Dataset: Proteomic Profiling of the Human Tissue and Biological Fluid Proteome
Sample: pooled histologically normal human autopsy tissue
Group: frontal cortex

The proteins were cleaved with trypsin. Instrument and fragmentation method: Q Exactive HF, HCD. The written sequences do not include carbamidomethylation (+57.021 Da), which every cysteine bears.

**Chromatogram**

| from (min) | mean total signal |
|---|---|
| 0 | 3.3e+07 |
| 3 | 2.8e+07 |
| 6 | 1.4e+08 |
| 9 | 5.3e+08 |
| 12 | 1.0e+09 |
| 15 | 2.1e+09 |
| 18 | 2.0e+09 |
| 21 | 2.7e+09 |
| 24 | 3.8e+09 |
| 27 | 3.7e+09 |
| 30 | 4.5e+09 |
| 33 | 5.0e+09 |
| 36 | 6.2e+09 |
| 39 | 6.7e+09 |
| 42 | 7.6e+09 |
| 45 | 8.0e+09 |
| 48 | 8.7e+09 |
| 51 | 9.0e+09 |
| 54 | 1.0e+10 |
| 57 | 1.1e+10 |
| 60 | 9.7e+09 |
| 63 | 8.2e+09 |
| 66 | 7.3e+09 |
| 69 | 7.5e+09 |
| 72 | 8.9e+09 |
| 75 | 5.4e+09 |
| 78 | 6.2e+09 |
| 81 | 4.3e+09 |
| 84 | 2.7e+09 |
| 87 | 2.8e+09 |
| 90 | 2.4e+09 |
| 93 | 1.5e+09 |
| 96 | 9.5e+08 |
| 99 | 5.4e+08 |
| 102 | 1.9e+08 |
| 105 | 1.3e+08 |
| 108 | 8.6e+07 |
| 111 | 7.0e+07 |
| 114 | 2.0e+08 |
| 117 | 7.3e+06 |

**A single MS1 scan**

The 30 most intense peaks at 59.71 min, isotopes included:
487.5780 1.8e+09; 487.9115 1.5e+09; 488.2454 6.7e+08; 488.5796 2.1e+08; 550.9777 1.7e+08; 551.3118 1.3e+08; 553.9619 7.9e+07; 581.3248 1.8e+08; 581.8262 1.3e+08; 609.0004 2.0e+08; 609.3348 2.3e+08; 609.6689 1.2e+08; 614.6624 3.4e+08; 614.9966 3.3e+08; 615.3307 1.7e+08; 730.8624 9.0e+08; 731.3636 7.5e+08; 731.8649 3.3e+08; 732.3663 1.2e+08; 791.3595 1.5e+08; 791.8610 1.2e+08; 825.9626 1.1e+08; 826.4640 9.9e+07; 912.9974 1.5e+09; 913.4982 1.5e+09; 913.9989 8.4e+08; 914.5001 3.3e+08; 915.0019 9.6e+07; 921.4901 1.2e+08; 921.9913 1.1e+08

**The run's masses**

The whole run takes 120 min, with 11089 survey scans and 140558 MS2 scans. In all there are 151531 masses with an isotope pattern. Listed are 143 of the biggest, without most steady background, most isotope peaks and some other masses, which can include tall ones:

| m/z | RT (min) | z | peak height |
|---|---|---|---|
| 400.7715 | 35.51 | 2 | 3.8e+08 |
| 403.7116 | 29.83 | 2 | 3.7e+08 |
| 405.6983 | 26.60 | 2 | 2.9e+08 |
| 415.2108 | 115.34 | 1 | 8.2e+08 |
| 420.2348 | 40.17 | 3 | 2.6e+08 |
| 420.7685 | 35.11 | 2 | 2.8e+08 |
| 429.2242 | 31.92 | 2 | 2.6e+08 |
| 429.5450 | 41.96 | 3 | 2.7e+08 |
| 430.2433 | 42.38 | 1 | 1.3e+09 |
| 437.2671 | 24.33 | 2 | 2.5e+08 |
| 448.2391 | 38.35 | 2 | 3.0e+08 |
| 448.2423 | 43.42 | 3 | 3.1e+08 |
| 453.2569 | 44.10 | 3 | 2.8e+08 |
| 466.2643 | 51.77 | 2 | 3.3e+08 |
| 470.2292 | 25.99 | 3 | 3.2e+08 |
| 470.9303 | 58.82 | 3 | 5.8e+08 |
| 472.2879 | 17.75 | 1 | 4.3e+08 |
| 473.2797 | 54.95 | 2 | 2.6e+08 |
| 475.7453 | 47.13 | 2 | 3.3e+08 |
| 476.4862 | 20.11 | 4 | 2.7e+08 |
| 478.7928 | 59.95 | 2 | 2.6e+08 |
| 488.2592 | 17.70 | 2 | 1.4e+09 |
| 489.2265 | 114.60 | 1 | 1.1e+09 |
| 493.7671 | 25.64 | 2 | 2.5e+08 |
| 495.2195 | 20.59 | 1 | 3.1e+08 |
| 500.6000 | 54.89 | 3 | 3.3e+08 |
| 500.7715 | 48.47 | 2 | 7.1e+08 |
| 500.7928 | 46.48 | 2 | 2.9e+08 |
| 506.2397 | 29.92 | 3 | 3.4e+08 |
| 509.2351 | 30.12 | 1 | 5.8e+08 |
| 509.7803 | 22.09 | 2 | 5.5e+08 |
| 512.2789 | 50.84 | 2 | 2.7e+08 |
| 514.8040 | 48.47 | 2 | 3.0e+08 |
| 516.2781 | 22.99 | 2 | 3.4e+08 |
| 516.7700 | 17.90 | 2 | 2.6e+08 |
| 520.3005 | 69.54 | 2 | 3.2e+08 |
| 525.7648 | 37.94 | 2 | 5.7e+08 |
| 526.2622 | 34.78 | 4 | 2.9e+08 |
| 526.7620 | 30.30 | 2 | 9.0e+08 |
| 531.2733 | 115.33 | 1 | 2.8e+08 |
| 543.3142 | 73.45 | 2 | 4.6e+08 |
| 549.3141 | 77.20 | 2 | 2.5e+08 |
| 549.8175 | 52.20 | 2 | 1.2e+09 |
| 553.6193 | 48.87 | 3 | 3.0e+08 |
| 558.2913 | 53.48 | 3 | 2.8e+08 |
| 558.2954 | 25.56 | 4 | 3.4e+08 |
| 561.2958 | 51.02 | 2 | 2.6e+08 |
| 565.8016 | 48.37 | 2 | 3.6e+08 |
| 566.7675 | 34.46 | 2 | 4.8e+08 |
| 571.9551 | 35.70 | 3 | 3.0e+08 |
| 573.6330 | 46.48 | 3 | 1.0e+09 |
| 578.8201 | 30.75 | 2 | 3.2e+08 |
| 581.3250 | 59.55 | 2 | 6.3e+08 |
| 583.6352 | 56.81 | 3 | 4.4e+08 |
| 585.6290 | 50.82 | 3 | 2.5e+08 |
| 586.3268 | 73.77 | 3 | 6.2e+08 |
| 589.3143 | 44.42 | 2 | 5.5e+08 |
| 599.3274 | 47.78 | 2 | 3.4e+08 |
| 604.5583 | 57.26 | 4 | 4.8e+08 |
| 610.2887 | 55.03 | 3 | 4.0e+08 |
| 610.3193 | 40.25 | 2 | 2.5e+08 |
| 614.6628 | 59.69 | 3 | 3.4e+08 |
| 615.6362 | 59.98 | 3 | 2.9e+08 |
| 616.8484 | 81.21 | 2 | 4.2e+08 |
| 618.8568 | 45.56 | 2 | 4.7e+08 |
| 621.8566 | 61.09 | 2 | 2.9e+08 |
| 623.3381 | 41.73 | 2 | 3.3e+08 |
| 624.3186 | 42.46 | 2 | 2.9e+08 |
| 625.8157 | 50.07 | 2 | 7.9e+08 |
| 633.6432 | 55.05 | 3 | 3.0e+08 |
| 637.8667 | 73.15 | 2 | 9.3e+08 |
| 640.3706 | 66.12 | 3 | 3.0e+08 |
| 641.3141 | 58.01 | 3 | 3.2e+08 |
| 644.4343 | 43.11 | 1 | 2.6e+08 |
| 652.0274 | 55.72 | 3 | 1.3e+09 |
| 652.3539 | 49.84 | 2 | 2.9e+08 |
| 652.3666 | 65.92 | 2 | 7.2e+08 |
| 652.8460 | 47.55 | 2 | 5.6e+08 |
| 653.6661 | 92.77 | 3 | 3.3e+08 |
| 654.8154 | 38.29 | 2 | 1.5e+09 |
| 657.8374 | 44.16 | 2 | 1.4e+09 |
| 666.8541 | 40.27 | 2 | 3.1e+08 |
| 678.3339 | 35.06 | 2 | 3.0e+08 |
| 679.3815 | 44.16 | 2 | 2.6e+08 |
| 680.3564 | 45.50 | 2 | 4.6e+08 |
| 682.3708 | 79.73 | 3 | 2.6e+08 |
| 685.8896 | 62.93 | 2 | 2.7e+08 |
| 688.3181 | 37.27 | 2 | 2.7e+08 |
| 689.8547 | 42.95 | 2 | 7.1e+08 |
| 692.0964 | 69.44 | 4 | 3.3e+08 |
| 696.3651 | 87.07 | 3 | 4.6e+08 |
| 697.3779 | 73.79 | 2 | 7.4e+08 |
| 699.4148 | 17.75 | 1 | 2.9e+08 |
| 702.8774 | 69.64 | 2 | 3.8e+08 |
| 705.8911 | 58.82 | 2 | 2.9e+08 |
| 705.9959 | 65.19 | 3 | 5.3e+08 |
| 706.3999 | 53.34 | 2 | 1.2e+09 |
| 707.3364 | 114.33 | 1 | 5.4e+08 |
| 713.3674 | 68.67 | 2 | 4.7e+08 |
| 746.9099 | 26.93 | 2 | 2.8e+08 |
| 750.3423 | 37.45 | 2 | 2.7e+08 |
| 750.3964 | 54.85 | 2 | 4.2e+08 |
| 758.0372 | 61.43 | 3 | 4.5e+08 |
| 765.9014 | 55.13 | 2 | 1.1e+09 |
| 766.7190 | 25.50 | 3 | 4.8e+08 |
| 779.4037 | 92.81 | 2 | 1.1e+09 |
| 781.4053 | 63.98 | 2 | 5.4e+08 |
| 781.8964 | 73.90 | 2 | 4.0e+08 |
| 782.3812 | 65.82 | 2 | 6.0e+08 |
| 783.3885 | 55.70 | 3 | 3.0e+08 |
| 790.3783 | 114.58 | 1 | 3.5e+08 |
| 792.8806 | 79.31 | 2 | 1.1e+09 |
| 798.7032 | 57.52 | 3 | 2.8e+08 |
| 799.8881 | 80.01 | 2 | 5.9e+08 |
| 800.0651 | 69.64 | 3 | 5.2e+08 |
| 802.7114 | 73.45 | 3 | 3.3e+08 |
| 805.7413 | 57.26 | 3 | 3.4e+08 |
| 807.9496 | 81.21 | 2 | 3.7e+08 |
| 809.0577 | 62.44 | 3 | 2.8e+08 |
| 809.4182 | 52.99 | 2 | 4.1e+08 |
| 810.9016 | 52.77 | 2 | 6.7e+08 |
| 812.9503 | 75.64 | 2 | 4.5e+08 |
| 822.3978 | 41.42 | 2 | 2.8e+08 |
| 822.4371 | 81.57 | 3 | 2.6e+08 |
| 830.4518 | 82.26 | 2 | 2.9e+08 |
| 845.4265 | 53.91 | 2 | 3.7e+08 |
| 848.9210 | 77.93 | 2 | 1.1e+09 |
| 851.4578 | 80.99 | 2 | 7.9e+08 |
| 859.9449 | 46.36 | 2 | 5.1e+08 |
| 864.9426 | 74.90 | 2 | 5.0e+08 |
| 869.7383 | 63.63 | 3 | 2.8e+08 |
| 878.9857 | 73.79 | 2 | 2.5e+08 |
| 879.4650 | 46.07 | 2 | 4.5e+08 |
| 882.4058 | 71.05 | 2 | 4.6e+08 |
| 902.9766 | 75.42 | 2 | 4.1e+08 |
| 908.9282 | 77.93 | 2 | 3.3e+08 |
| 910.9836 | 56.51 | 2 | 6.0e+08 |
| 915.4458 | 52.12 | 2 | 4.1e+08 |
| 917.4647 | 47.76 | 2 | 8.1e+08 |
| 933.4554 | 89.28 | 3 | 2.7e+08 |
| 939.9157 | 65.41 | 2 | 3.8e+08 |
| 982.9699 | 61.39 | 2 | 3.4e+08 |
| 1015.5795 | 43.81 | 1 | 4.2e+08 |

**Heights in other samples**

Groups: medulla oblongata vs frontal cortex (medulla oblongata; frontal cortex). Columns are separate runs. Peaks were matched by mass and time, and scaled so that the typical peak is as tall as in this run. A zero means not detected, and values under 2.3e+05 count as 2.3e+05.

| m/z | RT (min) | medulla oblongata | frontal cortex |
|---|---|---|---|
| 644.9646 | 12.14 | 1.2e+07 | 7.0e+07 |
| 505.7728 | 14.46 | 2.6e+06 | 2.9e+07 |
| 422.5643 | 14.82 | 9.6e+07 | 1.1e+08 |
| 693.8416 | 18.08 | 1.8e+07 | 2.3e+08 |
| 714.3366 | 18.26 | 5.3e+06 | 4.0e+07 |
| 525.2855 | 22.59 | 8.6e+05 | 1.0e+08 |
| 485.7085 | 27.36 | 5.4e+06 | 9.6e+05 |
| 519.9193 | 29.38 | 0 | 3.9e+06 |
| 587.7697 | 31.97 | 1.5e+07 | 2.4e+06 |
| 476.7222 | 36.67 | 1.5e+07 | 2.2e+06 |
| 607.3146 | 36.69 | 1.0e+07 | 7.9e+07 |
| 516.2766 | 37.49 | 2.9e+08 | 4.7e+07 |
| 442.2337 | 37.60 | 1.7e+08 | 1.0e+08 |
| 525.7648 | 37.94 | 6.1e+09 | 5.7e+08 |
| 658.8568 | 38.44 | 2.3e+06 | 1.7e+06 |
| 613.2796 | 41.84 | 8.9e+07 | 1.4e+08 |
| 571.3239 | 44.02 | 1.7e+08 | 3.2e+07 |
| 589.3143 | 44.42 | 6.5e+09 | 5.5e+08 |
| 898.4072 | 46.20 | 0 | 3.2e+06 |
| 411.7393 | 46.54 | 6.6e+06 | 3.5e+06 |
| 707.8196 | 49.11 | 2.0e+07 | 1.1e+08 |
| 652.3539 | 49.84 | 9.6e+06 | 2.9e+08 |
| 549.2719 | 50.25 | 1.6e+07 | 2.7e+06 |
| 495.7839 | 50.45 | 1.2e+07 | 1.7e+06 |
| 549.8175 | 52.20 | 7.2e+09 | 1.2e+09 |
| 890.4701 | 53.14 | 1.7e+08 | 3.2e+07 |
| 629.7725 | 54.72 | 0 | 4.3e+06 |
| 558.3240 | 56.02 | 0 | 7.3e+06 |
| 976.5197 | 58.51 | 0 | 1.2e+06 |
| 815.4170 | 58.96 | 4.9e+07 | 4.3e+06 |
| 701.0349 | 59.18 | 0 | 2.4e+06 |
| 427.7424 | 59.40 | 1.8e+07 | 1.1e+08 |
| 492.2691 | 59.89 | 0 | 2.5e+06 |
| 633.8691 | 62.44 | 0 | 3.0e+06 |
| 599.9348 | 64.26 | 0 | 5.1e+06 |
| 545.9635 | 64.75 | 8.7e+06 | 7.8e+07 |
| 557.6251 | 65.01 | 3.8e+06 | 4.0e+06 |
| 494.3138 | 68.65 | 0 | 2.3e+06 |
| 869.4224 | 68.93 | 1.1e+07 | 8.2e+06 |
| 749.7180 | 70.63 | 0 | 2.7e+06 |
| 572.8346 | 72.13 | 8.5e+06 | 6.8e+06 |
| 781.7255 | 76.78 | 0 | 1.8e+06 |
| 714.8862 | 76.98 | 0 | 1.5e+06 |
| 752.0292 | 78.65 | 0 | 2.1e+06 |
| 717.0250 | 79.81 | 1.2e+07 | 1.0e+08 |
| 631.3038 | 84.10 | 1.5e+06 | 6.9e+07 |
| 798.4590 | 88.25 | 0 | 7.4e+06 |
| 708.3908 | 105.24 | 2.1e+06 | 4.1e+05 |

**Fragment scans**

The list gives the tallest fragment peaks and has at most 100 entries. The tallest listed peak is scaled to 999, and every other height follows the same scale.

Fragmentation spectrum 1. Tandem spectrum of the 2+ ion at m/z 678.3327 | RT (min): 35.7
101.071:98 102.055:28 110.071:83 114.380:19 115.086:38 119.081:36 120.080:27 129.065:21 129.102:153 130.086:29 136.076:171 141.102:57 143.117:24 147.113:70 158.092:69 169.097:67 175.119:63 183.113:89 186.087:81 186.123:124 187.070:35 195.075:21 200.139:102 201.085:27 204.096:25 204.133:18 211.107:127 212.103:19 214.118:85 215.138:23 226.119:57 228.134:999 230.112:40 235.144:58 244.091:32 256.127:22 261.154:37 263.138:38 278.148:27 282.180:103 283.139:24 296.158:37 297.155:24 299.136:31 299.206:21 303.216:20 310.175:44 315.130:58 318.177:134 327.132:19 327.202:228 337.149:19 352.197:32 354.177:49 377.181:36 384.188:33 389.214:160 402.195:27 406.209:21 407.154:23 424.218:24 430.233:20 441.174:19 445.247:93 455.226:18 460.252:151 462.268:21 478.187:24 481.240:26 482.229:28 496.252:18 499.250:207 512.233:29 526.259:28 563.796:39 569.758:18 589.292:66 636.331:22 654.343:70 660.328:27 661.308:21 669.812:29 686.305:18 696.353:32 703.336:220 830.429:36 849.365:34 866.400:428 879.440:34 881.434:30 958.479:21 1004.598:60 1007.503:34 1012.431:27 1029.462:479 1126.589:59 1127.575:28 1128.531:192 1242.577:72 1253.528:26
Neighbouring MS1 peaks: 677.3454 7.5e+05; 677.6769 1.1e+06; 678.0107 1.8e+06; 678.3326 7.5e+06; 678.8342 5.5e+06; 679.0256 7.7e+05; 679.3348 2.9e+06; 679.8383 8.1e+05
Potential peptides:
#1 INVYYNEAAGNK - 99%
Protein: Tubulin beta-2A chain (TUBB2A, Q13885)
Identified fragments:
b2 228.134
y9 1029.462
y8 866.400
b3 327.202
y7 703.336
y10 1128.531
immonium Y 136.076
y4 389.214
y1-18 129.102
y5 460.252
y3 318.177
b2-17 211.107
int NV-28 186.123
a2 200.139
int AG-28 101.071
int NV 214.118
y11 1242.577
y1 147.113
y6 589.292
int NEA 315.130
int VY-28 235.144
b3-17 310.175
int VY 263.138
y2 261.154
int NVY 377.181
y8-17 849.365
int NE 244.091
int YY-28 299.136
y1-17 130.086
immonium E 102.055
int EA 201.085
y9-17 1012.431
int YNE 407.154
a3 299.206
int AG 129.065
int YY 327.132
int YYN 441.174
y7-17 686.305

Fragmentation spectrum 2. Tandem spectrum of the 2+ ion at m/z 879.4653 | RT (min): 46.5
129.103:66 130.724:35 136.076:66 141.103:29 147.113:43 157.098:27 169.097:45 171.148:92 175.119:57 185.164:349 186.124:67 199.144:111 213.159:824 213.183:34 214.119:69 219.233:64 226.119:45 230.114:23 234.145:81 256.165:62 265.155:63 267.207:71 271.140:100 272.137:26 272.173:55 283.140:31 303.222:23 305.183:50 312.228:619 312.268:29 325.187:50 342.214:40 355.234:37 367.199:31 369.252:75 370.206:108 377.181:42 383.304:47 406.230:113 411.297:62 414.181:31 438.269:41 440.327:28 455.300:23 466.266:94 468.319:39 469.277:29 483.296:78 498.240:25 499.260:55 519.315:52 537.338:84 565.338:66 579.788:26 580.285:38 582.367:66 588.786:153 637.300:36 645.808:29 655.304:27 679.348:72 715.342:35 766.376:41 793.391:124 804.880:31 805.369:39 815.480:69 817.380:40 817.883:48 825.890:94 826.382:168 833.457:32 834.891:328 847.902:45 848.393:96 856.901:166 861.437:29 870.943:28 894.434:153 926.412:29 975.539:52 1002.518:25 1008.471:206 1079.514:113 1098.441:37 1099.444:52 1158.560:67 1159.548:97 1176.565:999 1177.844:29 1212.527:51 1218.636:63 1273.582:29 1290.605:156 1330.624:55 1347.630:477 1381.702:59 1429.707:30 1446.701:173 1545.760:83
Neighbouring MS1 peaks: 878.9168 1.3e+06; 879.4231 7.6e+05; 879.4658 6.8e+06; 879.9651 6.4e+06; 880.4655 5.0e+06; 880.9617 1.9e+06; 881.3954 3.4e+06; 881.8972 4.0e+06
Potential peptides:
#1 VIVVGNPANTNCLTASK - 99%
Protein: Malate dehydrogenase, cytoplasmic (MDH1, P40925)
Identified fragments:
y11 1176.565
b2 213.159
b3 312.228
y13 1347.630
a2 185.164
y9 1008.471
y14 1446.701
y12 1290.605
y8 894.434
y11(2+) 588.786
y7 793.391
y10 1079.514
y4 406.230
int VV 199.144
int VVGN 370.206
int VGN 271.140
y11-17 1159.548
int VV-28 171.148
y15 1545.760
y2 234.145
int IVVG 369.252
y6 679.348
y11-18 1158.560
b6-17 565.338
y1-18 129.103
b6 582.367
int VVG 256.165
b4 411.297
y5 519.315
y3 305.183
a4 383.304
int PA 169.097
y1 147.113
b5 468.319
y12-17(2+) 637.300
y14-17(2+) 715.342
int NPA 283.140
y12-17 1273.582
int PA-28 141.103
y12(2+) 645.808
precursor-17(2+) 870.943
int VG 157.098
y11-18(2+) 579.788

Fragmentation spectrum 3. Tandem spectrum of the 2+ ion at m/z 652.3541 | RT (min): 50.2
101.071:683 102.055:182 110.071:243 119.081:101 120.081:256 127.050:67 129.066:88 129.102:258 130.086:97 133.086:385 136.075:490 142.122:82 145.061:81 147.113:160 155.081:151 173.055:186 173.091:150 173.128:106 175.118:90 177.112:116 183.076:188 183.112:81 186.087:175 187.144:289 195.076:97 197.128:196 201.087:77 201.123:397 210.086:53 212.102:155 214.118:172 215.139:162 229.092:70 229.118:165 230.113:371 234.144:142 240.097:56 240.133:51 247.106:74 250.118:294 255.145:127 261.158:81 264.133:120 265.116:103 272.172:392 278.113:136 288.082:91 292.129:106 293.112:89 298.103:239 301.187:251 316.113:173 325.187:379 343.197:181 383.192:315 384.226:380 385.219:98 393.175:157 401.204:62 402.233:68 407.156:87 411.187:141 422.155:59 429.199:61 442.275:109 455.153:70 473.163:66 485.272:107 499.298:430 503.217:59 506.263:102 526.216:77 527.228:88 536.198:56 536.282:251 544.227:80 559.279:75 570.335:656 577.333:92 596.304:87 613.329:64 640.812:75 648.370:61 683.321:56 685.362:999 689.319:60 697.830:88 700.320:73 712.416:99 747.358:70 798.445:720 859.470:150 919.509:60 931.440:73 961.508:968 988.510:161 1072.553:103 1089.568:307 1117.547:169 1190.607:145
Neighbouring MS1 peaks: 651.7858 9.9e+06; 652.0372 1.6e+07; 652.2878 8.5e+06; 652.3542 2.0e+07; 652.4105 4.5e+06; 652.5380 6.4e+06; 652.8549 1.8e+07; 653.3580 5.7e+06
Potential peptides:
#1 ITQYLDAGGIPR - 99%
Protein: Calcium/calmodulin-dependent protein kinase type II subunit alpha (CAMK2A, Q9UQM7)
Identified fragments:
y7 685.362
y9 961.508
y8 798.445
immonium Q 101.071
y6 570.335
immonium Y 136.075
y5 499.298
y2 272.172
b3-18 325.187
y10 1089.568
a2 187.144
y10-18(2+) 536.282
b2-18 197.128
b3 343.197
int AGG 186.087
b2 215.139
int TQY 393.175
y11 1190.607
y2-17 255.145
y4 442.275
b4 506.263
y1 175.118

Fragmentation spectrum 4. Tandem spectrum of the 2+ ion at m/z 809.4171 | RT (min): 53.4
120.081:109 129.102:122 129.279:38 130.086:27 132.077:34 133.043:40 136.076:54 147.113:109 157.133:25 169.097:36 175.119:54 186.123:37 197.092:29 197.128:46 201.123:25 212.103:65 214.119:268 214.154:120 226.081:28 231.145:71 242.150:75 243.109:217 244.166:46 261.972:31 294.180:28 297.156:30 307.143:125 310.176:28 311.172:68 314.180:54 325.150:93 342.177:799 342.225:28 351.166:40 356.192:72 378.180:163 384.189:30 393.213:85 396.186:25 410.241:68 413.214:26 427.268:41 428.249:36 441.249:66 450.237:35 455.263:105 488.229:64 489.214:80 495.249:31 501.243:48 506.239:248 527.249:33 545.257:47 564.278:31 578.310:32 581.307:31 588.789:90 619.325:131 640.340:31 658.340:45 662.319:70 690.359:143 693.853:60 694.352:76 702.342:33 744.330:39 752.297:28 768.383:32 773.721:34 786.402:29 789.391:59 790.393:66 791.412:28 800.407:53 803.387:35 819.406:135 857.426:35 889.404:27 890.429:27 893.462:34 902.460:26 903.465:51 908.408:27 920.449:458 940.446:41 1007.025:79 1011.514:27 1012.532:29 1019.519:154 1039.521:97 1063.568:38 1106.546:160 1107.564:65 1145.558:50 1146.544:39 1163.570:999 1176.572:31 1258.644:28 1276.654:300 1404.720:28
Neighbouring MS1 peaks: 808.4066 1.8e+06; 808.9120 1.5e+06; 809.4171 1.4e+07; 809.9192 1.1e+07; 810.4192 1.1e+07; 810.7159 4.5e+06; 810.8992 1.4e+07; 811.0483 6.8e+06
Potential peptides:
#1 VNQIGSVTEAIQACK - 99%
Protein: Gamma-enolase (ENO2, P09104)
Identified fragments:
y11 1163.570
b3 342.177
y8 920.449
y12 1276.654
b2 214.119
y4 506.239
int NQ 243.109
y3 378.180
y10 1106.546
y9 1019.519
y6 690.359
y7 819.406
y5 619.325
y2 307.143
y1-18 129.102
int QI-28 214.154
y1 147.113
b4 455.263
b3-17 325.150
y4-17 489.214
y13-17(2+) 694.352
int QI 242.150
int NQI 356.192
y4-18 488.229
y13-18(2+) 693.853
a3 314.180
precursor-18(2+) 800.407
y11-18 1145.558
a4 427.268
immonium C(cam) 133.043
y11-17 1146.544
a2 186.123
b6-18 581.307
b2-17 197.092
y13 1404.720
y12-18 1258.644
y1-17 130.086
int NQIG 413.214
int VT 201.123

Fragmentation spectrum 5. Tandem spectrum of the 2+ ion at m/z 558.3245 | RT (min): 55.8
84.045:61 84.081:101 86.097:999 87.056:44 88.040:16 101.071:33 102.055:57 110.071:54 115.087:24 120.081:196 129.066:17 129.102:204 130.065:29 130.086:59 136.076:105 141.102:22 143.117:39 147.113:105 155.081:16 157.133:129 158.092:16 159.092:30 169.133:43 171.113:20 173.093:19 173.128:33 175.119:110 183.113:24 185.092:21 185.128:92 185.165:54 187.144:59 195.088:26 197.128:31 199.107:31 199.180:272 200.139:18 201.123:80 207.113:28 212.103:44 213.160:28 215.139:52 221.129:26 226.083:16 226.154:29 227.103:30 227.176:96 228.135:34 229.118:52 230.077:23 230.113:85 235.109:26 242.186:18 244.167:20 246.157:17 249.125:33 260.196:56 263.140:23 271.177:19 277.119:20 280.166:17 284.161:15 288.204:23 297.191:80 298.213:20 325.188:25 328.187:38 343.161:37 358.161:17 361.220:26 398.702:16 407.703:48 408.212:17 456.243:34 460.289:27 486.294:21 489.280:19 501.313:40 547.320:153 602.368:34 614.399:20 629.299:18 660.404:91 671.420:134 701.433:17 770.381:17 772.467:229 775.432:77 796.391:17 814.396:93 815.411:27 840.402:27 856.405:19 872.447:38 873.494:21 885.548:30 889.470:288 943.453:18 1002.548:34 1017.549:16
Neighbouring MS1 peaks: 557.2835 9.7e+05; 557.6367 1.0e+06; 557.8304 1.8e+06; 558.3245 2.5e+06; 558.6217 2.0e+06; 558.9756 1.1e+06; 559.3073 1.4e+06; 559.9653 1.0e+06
Potential peptides:
#1 LLNDISTALR - 99%
Protein: Ras/Rap GTPase-activating protein SynGAP (SYNGAP1, Q96PV0)
Identified fragments:
immonium L/I 86.097
y8 889.470
a2 199.180
y5 547.320
y1 175.119
b2 227.176
y6 660.404
y7 775.432
immonium N 87.056
y8-17 872.447
int LND 343.161
b4 456.243
y9 1002.548
y4 460.289
y2 288.204
y2-17 271.177
immonium D 88.040
y1-17 158.092

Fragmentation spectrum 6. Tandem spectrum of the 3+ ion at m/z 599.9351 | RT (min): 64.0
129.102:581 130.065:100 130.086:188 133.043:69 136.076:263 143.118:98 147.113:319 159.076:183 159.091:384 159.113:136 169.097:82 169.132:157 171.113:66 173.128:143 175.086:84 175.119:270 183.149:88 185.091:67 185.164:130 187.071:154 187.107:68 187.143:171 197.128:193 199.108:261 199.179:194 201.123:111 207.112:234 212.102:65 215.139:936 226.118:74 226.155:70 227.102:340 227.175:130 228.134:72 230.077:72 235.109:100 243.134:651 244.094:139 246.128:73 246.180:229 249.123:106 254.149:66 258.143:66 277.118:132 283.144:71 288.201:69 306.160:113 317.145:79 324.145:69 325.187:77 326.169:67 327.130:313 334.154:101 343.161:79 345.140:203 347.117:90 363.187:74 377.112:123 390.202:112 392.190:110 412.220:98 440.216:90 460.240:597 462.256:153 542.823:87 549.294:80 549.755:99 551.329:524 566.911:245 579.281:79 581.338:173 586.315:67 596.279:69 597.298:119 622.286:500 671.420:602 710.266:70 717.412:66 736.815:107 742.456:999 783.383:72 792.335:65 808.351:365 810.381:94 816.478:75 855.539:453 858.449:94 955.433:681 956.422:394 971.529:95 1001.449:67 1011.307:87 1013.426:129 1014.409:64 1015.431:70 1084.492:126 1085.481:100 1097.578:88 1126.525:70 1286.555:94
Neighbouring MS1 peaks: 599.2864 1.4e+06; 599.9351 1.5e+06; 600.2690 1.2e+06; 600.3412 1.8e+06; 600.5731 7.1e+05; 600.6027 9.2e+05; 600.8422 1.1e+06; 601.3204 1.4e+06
Potential peptides:
#1 VPEWCLDDWHPSEK - 99%
Protein: NADH dehydrogenase [ubiquinone] 1 beta subcomplex subunit 9 (NDUFB9, Q9Y6M9)
Identified fragments:
y4 460.240
y1-18 129.102
immonium W 159.091
y1 147.113
y13(3+) 566.911
b2 197.128
y1-17 130.086
a2 169.132
y8 1013.426
y5 597.298
y6(2+) 392.190
y11(2+) 736.815
y10 1286.555
y5-18 579.281
y3 363.187
y6 783.383
y9 1126.525
b8 1015.431
immonium C(cam) 133.043
b3 326.169
y2-18 258.143
y12-18(2+) 792.335

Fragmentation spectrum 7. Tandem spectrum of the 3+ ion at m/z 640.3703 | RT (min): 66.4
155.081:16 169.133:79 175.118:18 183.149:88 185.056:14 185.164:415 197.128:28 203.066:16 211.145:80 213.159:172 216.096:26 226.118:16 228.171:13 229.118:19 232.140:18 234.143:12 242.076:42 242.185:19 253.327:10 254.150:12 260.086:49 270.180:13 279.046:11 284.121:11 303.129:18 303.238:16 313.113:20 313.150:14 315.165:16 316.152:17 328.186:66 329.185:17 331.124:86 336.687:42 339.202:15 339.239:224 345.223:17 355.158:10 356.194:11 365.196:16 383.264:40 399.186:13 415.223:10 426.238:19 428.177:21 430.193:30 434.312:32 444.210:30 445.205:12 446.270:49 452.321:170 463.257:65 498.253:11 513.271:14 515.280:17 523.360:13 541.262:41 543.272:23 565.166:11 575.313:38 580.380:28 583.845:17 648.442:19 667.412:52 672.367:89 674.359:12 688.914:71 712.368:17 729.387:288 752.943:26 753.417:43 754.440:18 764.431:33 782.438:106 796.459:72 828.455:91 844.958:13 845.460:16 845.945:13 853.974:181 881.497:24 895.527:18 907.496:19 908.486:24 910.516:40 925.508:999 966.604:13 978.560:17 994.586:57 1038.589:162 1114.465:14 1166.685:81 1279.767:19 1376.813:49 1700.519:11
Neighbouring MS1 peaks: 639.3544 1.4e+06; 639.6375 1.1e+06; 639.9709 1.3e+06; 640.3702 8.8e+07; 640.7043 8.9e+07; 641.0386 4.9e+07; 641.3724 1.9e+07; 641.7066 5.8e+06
Potential peptides:
#1 VLDSGAPIKIPVGPETLGR - 99%
Protein: ATP synthase F(1) complex subunit beta, mitochondrial (ATP5F1B, P06576)
Identified fragments:
y9 925.508
a2 185.164
y7 729.387
int PIK 339.239
y17(2+) 853.974
b2 213.159
int PIKI 452.321
y10 1038.589
y8 828.455
y6 672.367
int PI-28 183.149
int DSGA 331.124
y11 1166.685
int PI 211.145
int PV-28 169.133
y16(2+) 796.459
y13(2+) 688.914
b3 328.186
y9(2+) 463.257
b10 994.586
y13 1376.813
y4 446.270
int DSG 260.086
b8 753.417
y6(2+) 336.687
int DSG-18 242.076
y18(2+) 910.516
y5 575.313
int PV 197.128
y15(2+) 752.943
int SGA 216.096
y9-17 908.486
b9 881.497
b6 543.272
y9-18 907.496
int LD 229.118
int IK 242.185
int PIKIPV 648.442
y12 1279.767
y1 175.118
y2 232.140
y11(2+) 583.845
y3 345.223
int LDS 316.152
a6 515.280
y17-17(2+) 845.460
int DS 203.066
y7(2+) 365.196
int GAP 226.118
int GP 155.081
int GAPI 339.202
int SGAP 313.150
int DS-18 185.056
int PVG 254.150
y7-18(2+) 356.194
int PETLG 498.253
int GPE 284.121

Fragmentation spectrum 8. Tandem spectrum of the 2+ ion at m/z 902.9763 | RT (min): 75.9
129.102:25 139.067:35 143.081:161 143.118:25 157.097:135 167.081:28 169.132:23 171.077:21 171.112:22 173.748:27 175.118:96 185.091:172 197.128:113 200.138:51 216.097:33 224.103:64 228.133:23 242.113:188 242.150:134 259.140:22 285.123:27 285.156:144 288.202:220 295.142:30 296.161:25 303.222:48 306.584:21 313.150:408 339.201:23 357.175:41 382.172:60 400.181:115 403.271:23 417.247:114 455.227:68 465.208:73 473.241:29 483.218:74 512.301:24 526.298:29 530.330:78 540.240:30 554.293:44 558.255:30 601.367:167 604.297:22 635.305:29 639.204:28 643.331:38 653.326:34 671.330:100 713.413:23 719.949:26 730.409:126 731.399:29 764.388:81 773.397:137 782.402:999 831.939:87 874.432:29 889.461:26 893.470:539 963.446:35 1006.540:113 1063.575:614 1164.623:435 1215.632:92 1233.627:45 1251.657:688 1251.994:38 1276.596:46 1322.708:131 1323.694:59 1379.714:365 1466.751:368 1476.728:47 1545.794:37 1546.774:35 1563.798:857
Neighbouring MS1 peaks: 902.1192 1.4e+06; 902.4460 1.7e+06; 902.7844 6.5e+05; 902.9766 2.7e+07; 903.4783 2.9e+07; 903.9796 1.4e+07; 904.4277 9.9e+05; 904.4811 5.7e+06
Potential peptides:
#1 AAVPSGASTGIYEALELR - 99%
Protein: Alpha-enolase (ENO1, P06733) (or a close relative)
Identified fragments:
y15(2+) 782.402
y15 1563.798
y11 1251.657
y9 1063.575
y7 893.470
y10 1164.623
int PSGA 313.150
y14 1466.751
y13 1379.714
y2 288.202
int PSG 242.113
int PS 185.091
y5 601.367
b2 143.081
y15-18(2+) 773.397
int PS-28 157.097
b3 242.150
y6 730.409
int PSGAS 400.181
y3 417.247
int VP 197.128
y1 175.118
y16(2+) 831.939
y4 530.330
int PSG-18 224.103
b7 554.293
y15-18 1545.794
y15-17 1546.774
int SGA 216.097
a7 526.298
int PS-18 167.081
int AV-28 143.118
b4 339.201
int VP-28 169.132
int AV 171.112

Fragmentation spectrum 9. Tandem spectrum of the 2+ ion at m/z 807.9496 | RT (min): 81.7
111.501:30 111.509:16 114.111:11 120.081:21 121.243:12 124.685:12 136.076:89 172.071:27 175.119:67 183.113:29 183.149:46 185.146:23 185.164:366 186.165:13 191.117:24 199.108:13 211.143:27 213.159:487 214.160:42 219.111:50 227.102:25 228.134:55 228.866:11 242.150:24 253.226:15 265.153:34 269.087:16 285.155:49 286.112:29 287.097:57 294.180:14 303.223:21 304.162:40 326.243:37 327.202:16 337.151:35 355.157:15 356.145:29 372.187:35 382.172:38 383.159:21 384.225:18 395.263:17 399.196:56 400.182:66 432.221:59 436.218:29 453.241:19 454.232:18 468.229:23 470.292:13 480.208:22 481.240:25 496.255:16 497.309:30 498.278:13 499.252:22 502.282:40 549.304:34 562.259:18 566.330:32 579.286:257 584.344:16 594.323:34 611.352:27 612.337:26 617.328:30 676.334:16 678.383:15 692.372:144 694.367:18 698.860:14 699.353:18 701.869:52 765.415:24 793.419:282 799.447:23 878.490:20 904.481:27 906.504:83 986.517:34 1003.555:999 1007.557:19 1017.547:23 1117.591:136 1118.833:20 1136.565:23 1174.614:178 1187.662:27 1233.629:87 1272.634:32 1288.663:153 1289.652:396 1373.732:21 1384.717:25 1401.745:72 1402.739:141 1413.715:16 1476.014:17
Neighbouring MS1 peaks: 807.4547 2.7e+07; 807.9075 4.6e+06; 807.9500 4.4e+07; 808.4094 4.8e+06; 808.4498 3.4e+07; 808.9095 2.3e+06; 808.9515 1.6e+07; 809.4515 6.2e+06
Potential peptides:
#1 LVIN[Deamidated]GNPITIFQER - 95%
Protein: Glyceraldehyde-3-phosphate dehydrogenase (GAPDH, P04406)
Identified fragments:
y8 1003.555
b2 213.159
y11 1289.652
a2 185.164
y6 793.419
y4 579.286
y10 1174.614
y5 692.372
y12 1402.739
y9 1117.591
y7 906.504
y1 175.119
int IN[Deamidated]GN 400.182
y3 432.221
int N[Deamidated]GN 287.097
y12(2+) 701.869
int PI-28 183.149
y2 304.162
y8(2+) 502.282
b3 326.243
b6-18 594.323
y8-17 986.517
y11-17 1272.634
int GN 172.071
int PI 211.143
b6 612.337
y12-18 1384.717
immonium F 120.081
y4-17 562.259
a6 584.344

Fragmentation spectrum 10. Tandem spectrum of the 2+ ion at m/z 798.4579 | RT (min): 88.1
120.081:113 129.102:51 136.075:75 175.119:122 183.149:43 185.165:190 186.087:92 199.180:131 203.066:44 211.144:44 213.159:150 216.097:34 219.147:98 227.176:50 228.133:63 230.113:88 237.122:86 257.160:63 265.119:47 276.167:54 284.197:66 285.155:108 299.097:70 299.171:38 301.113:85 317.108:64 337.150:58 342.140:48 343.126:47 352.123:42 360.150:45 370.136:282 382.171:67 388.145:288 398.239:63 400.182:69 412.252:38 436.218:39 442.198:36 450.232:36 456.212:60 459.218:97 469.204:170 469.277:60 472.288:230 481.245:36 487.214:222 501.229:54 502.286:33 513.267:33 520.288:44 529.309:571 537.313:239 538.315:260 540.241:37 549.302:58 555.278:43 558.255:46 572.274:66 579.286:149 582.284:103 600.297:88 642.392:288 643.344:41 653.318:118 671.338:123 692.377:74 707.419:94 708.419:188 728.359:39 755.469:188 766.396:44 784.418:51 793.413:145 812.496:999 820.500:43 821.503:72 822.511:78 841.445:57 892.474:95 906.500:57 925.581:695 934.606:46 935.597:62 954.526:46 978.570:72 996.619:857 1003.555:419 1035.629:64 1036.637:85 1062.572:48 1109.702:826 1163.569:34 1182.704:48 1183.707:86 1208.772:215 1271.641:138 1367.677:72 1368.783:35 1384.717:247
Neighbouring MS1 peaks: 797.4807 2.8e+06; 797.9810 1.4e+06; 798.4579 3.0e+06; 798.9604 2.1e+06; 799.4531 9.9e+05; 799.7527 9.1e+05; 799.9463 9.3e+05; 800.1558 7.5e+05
Potential peptides:
#1 SDGGAVLALGLLGPVTR - 99%
Protein: Intercellular adhesion molecule 5 (ICAM5, Q9UMF0)
Identified fragments:
y8 812.496
y10 996.619
y11 1109.702
y9 925.581
y5 529.309
b5 388.145
y6 642.392
b5-18 370.136
y4 472.288
b6 487.214
y12 1208.772
int VL-28 185.165
b6-18 469.204
int VL 213.159
b8 671.338
y1 175.119
b8-18 653.318
int GGAV 285.155
b7-18 582.284
a6 459.218
int GGA 186.087
b7 600.297
int DGGA 301.113
b4-18 299.097
b4 317.108
y8-17(2+) 398.239
int GAV 228.133
b10 841.445
y2 276.167
b9 784.418
b11 954.526
a5 360.150
b2 203.066
a8 643.344
Probable co-eluting peptide: LLGQFTLIGIPPAPR, charge 2, m/z 796.98; its peaks: b2 227.176, b3 284.197, b4 412.252, y5 537.313, y7 707.419, y8 820.500

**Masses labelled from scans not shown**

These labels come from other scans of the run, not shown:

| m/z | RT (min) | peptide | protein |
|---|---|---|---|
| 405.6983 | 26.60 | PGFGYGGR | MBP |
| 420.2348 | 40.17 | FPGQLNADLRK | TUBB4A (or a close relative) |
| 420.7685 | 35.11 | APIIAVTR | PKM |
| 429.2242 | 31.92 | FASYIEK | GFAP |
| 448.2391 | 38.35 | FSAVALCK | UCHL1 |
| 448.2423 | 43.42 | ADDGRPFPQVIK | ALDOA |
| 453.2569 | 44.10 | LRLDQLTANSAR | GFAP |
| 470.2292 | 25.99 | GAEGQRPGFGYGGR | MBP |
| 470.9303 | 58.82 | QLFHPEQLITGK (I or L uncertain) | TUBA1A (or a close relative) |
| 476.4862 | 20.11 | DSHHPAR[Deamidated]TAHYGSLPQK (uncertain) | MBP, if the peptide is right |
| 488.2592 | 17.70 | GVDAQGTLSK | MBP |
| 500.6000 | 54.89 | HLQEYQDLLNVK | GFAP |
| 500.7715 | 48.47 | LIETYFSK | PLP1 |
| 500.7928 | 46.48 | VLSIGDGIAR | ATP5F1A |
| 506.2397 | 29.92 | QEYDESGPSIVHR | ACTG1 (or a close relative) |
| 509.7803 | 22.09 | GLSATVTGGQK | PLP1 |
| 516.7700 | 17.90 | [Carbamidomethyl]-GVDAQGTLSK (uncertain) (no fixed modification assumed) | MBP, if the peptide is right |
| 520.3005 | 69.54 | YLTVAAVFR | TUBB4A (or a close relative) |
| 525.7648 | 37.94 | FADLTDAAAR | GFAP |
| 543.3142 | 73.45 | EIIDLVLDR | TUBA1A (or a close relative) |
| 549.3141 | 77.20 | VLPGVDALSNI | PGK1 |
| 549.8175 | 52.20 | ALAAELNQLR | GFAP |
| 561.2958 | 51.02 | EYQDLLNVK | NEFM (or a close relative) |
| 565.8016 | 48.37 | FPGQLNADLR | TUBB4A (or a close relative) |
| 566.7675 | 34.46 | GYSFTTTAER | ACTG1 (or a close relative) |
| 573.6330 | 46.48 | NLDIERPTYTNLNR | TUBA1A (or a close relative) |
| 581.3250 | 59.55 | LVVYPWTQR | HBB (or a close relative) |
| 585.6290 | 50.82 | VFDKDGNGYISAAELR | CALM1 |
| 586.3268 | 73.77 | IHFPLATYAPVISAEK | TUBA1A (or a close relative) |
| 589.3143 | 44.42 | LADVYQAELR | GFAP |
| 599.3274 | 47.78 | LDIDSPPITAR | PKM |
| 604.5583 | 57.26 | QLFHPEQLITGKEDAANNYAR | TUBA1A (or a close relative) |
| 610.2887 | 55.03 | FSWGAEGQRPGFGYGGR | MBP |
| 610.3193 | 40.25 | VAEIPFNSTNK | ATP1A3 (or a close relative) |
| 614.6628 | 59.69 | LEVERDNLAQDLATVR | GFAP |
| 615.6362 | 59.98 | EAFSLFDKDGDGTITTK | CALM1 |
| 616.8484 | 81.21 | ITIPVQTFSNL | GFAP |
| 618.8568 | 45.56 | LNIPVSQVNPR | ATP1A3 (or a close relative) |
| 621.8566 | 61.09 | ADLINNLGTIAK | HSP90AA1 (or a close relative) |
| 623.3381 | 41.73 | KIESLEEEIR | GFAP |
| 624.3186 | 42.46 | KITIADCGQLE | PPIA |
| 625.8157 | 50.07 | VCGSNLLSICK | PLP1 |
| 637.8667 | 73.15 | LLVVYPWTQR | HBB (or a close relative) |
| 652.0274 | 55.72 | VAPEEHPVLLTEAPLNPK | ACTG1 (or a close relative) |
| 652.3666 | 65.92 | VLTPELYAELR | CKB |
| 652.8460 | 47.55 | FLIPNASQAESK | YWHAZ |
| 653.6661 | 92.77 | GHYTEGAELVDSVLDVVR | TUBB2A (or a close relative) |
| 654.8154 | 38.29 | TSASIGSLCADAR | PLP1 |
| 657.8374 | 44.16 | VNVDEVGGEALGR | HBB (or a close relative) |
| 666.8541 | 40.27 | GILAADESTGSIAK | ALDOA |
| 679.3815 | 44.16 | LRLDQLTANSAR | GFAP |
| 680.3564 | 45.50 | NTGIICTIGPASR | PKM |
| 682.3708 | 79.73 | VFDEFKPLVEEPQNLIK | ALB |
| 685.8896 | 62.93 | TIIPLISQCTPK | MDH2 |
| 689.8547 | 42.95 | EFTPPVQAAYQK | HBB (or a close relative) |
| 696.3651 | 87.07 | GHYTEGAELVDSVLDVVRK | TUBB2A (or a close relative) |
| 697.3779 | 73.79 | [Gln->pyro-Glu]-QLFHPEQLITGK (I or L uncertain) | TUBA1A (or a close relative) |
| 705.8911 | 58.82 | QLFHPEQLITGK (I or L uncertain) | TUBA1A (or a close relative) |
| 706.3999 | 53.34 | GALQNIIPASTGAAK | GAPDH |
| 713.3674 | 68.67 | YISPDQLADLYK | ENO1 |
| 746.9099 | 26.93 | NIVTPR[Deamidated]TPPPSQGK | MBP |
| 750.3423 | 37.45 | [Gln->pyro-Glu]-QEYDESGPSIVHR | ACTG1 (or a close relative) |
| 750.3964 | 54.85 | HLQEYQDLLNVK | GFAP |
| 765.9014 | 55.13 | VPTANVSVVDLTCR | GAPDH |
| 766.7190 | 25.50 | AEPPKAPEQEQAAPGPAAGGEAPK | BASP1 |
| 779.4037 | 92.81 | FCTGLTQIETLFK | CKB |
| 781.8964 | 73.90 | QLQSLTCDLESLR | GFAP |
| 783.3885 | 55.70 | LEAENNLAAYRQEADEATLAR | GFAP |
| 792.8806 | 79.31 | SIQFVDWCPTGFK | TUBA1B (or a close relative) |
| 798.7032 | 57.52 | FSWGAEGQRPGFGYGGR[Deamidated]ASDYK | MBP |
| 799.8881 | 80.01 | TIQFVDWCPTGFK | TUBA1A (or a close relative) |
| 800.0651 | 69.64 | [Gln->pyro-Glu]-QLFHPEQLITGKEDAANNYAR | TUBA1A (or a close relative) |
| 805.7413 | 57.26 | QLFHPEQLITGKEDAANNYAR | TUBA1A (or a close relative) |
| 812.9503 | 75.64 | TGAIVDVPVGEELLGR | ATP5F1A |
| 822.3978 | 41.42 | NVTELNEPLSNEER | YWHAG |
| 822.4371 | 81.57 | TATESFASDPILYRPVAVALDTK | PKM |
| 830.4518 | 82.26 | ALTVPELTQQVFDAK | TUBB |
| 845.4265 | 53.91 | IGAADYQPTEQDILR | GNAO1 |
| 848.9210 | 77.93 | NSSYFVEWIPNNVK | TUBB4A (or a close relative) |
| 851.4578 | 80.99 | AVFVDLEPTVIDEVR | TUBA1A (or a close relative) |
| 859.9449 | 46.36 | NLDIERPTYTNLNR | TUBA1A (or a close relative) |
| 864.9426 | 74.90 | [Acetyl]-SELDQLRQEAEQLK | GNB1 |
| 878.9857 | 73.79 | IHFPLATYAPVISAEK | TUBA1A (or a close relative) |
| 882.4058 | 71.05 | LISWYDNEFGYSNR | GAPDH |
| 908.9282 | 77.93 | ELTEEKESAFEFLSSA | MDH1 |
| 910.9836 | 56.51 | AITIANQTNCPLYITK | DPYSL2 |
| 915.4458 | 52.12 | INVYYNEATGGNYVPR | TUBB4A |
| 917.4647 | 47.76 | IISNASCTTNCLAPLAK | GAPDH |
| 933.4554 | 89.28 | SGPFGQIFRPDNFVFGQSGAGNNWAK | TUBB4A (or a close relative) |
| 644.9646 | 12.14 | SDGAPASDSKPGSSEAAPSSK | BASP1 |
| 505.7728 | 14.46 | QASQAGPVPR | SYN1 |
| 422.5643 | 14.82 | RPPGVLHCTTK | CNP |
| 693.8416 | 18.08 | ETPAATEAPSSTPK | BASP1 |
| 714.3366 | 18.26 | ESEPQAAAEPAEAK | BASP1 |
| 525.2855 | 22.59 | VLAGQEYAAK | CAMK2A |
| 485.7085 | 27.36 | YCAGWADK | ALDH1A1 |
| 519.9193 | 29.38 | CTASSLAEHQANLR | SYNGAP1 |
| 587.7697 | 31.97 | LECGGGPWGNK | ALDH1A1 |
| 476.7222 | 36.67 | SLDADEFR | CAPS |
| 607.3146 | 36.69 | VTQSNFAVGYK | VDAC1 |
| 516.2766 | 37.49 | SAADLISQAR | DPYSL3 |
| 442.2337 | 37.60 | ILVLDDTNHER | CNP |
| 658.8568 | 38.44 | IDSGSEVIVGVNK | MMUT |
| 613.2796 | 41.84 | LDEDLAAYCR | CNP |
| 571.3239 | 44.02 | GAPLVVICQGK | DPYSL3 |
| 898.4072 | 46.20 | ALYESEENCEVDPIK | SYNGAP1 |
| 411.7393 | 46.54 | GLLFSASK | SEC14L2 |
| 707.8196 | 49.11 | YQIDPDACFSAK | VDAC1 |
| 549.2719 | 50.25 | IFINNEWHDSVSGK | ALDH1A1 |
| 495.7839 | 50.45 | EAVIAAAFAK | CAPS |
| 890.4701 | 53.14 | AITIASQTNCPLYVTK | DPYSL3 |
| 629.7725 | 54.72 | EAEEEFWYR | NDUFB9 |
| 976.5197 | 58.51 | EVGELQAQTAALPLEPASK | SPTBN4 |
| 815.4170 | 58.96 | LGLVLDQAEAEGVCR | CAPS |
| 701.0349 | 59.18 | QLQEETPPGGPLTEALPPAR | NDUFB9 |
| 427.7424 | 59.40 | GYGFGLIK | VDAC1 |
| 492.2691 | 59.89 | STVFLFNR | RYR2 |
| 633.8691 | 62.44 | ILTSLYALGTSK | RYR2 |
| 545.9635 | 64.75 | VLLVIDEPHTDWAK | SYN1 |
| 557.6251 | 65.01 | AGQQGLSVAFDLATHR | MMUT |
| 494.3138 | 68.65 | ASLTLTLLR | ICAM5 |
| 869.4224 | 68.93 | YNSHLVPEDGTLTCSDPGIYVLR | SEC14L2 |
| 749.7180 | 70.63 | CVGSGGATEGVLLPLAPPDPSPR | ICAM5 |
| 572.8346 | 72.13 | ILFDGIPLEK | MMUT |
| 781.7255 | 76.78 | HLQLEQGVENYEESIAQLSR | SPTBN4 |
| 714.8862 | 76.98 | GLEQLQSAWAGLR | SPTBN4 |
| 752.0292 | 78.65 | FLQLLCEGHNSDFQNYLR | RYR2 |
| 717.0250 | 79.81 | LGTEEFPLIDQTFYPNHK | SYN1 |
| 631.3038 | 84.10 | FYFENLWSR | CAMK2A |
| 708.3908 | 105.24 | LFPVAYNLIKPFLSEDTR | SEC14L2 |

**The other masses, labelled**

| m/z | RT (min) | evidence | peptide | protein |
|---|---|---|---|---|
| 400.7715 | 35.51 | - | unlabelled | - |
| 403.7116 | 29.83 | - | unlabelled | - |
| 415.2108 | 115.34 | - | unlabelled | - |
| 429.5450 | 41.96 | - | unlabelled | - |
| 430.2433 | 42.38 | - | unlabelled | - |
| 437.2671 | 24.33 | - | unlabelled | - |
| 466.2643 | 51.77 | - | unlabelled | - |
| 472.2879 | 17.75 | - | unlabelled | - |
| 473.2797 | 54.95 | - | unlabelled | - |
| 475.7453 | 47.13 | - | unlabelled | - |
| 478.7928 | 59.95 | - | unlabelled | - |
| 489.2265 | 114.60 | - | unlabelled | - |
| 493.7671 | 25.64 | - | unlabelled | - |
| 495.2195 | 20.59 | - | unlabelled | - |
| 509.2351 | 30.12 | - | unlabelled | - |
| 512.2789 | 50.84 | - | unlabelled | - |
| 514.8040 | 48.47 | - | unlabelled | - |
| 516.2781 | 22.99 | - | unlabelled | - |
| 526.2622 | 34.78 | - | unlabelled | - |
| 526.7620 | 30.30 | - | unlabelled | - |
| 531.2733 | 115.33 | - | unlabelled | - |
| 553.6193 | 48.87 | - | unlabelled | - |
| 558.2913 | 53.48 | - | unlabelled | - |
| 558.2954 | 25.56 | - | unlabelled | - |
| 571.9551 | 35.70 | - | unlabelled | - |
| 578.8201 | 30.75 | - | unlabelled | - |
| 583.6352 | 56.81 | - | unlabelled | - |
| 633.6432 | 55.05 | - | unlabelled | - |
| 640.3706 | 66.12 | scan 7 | VLDSGAPIKIPVGPETLGR | ATP5F1B |
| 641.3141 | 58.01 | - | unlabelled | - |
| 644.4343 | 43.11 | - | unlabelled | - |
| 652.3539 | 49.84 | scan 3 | ITQYLDAGGIPR | CAMK2A |
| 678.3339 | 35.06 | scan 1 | INVYYNEAAGNK | TUBB2A |
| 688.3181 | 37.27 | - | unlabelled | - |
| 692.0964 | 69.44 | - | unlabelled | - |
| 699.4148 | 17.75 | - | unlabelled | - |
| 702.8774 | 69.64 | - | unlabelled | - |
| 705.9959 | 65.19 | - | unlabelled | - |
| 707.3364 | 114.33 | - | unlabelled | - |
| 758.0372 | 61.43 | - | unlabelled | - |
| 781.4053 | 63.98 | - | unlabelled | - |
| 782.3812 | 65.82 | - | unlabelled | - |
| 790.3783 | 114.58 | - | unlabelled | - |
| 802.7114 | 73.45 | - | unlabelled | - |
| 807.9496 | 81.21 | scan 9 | LVIN[Deamidated]GNPITIFQER | GAPDH |
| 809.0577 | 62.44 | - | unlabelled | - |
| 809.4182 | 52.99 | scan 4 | VNQIGSVTEAIQACK | ENO2 |
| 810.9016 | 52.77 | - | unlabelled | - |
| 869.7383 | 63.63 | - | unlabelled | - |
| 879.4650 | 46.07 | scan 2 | VIVVGNPANTNCLTASK | MDH1 |
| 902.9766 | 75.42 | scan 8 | AAVPSGASTGIYEALELR | ENO1 (or a close relative) |
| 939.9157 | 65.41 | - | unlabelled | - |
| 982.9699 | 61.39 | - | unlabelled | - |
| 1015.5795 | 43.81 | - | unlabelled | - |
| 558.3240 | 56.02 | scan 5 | LLNDISTALR | SYNGAP1 |
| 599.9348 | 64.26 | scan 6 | VPEWCLDDWHPSEK | NDUFB9 |
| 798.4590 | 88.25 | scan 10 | SDGGAVLALGLLGPVTR | ICAM5 |

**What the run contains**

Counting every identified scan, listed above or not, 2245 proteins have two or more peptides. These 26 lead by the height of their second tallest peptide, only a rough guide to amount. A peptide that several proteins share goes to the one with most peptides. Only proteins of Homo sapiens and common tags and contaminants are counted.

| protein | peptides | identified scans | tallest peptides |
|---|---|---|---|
| Myelin basic protein (MBP, P02686) | 44 | 138 | 2.0e+09 1.5e+09 1.4e+09 |
| Actin, cytoplasmic 2 (ACTG1, P63261) | 51 | 131 | 1.4e+09 1.3e+09 7.4e+08 |
| Tubulin alpha-1A chain (TUBA1A, Q71U36) (or a close relative) | 76 | 280 | 1.5e+09 1.2e+09 1.1e+09 |
| Glyceraldehyde-3-phosphate dehydrogenase (GAPDH, P04406) | 36 | 107 | 1.2e+09 1.1e+09 8.1e+08 |
| Hemoglobin subunit beta (HBB, P68871) | 37 | 140 | 1.4e+09 9.3e+08 8.9e+08 |
| Myelin proteolipid protein (PLP1, P60201) | 15 | 45 | 1.5e+09 7.9e+08 7.1e+08 |
| Creatine kinase B-type (CKB, P12277) | 38 | 128 | 1.1e+09 7.2e+08 2.2e+08 |
| Dihydropyrimidinase-related protein 2 (DPYSL2, Q16555) | 37 | 105 | 7.6e+08 6.0e+08 4.4e+08 |
| Glial fibrillary acidic protein (GFAP, P14136) | 58 | 139 | 1.2e+09 5.7e+08 5.5e+08 |
| Hemoglobin subunit alpha (HBA1, P69905) | 22 | 67 | 5.8e+08 5.5e+08 2.4e+08 |
| Malate dehydrogenase, cytoplasmic (MDH1, P40925) | 18 | 41 | 5.4e+08 4.5e+08 3.3e+08 |
| Pyruvate kinase PKM (PKM, P14618) | 51 | 114 | 4.6e+08 4.2e+08 3.4e+08 |
| Tubulin beta-4A chain (TUBB4A, P04350) | 89 | 264 | 1.1e+09 4.1e+08 3.6e+08 |
| Alpha-enolase (ENO1, P06733) | 38 | 77 | 4.7e+08 4.1e+08 2.2e+08 |
| Guanine nucleotide-binding protein G(o) subunit alpha (GNAO1, P09471) | 22 | 51 | 3.7e+08 3.5e+08 2.0e+08 |
| Tubulin beta-2A chain (TUBB2A, Q13885) | 35 | 114 | 4.6e+08 3.3e+08 3.0e+08 |
| Fructose-bisphosphate aldolase A (ALDOA, P04075) | 35 | 88 | 3.1e+08 3.1e+08 2.1e+08 |
| ATP synthase F(1) complex subunit beta, mitochondrial (ATP5F1B, P06576) | 32 | 87 | 3.9e+08 3.0e+08 2.9e+08 |
| Heat shock cognate 71 kDa protein (HSPA8, P11142) | 38 | 83 | 3.6e+08 3.0e+08 1.8e+08 |
| Heat shock protein HSP 90-alpha (HSP90AA1, P07900) | 48 | 119 | 3.4e+08 2.9e+08 1.7e+08 |
| ATP synthase F(1) complex subunit alpha, mitochondrial (ATP5F1A, P25705) | 36 | 72 | 4.5e+08 2.9e+08 2.3e+08 |
| Peptidyl-prolyl cis-trans isomerase A (PPIA, P62937) | 17 | 35 | 2.9e+08 2.8e+08 2.2e+08 |
| Histone H2A type 1-B/E (H2AC4, P04908) (or a close relative) | 10 | 32 | 5.7e+08 2.8e+08 2.0e+08 |
| Sodium/potassium-transporting ATPase subunit alpha-3 (ATP1A3, P13637) | 51 | 102 | 4.7e+08 2.5e+08 2.2e+08 |
| Ubiquitin carboxyl-terminal hydrolase isozyme L1 (UCHL1, P09936) | 21 | 60 | 3.0e+08 2.5e+08 2.0e+08 |
| Calmodulin-1 (CALM1, P0DP23) | 11 | 36 | 2.9e+08 2.5e+08 7.5e+07 |

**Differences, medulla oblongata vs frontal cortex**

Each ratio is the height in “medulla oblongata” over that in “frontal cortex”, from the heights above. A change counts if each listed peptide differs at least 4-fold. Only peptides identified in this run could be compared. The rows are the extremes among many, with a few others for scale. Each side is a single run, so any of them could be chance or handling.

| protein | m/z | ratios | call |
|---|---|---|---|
| Glial fibrillary acidic protein (GFAP, P14136) | 549.8175, 525.7648, 589.3143 | 6, 11, 12 | up in medulla oblongata |
| Calcyphosin (CAPS, Q13938) | 815.4170, 476.7222, 495.7839 | 11, 6.8, 7.1 | up in medulla oblongata |
| Aldehyde dehydrogenase 1A1 (ALDH1A1, P00352) | 549.2719, 587.7697, 485.7085 | 5.9, 6.2, 5.6 | up in medulla oblongata |
| Dihydropyrimidinase-related protein 3 (DPYSL3, Q14195) | 516.2766, 571.3239, 890.4701 | 6.2, 5.3, 5.3 | up in medulla oblongata |
| SEC14-like protein 2 (SEC14L2, O76054) | 869.4224, 411.7393, 708.3908 | 1.3, 1.9, 5.1 | no clear difference |
| Methylmalonyl-CoA mutase, mitochondrial (MMUT, P22033) | 572.8346, 557.6251, 658.8568 | 1.2, 0.95, 1.4 | no clear difference |
| 2',3'-cyclic-nucleotide 3'-phosphodiesterase (CNP, P09543) | 613.2796, 422.5643, 442.2337 | 0.64, 0.87, 1.7 | no clear difference |
| Non-selective voltage-gated ion channel VDAC1 (VDAC1, P21796) | 427.7424, 707.8196, 607.3146 | 0.16, 0.18, 0.13 | down in medulla oblongata |
| Spectrin beta chain, non-erythrocytic 4 (SPTBN4, Q9H254) | 781.7255, 714.8862, 976.5197 | under 0.13, under 0.15, under 0.19 | down in medulla oblongata, where it was not detected |
| Brain acid soluble protein 1 (BASP1, P80723) | 693.8416, 644.9646, 714.3366 | 0.078, 0.17, 0.13 | down in medulla oblongata |
| Synapsin-1 (SYN1, P17600) | 717.0250, 545.9635, 505.7728 | 0.12, 0.11, 0.09 | down in medulla oblongata |
| Ryanodine receptor 2 (RYR2, Q92736) | 633.8691, 492.2691, 752.0292 | under 0.077, under 0.092, under 0.11 | down in medulla oblongata, where it was not detected |
| Intercellular adhesion molecule 5 (ICAM5, Q9UMF0) | 798.4590, 749.7180, 494.3138 | under 0.031, under 0.085, under 0.1 | down in medulla oblongata, where it was not detected |
| Ras/Rap GTPase-activating protein SynGAP (SYNGAP1, Q96PV0) | 558.3240, 519.9193, 898.4072 | under 0.032, under 0.059, under 0.072 | down in medulla oblongata, where it was not detected |
| NADH dehydrogenase [ubiquinone] 1 beta subcomplex subunit 9 (NDUFB9, Q9Y6M9) | 599.9348, 629.7725, 701.0349 | under 0.045, under 0.053, under 0.096 | down in medulla oblongata, where it was not detected |
| Calcium/calmodulin-dependent protein kinase type II subunit alpha (CAMK2A, Q9UQM7) | 652.3539, 525.2855, 631.3038 | 0.033, 0.0086, 0.022 | down in medulla oblongata |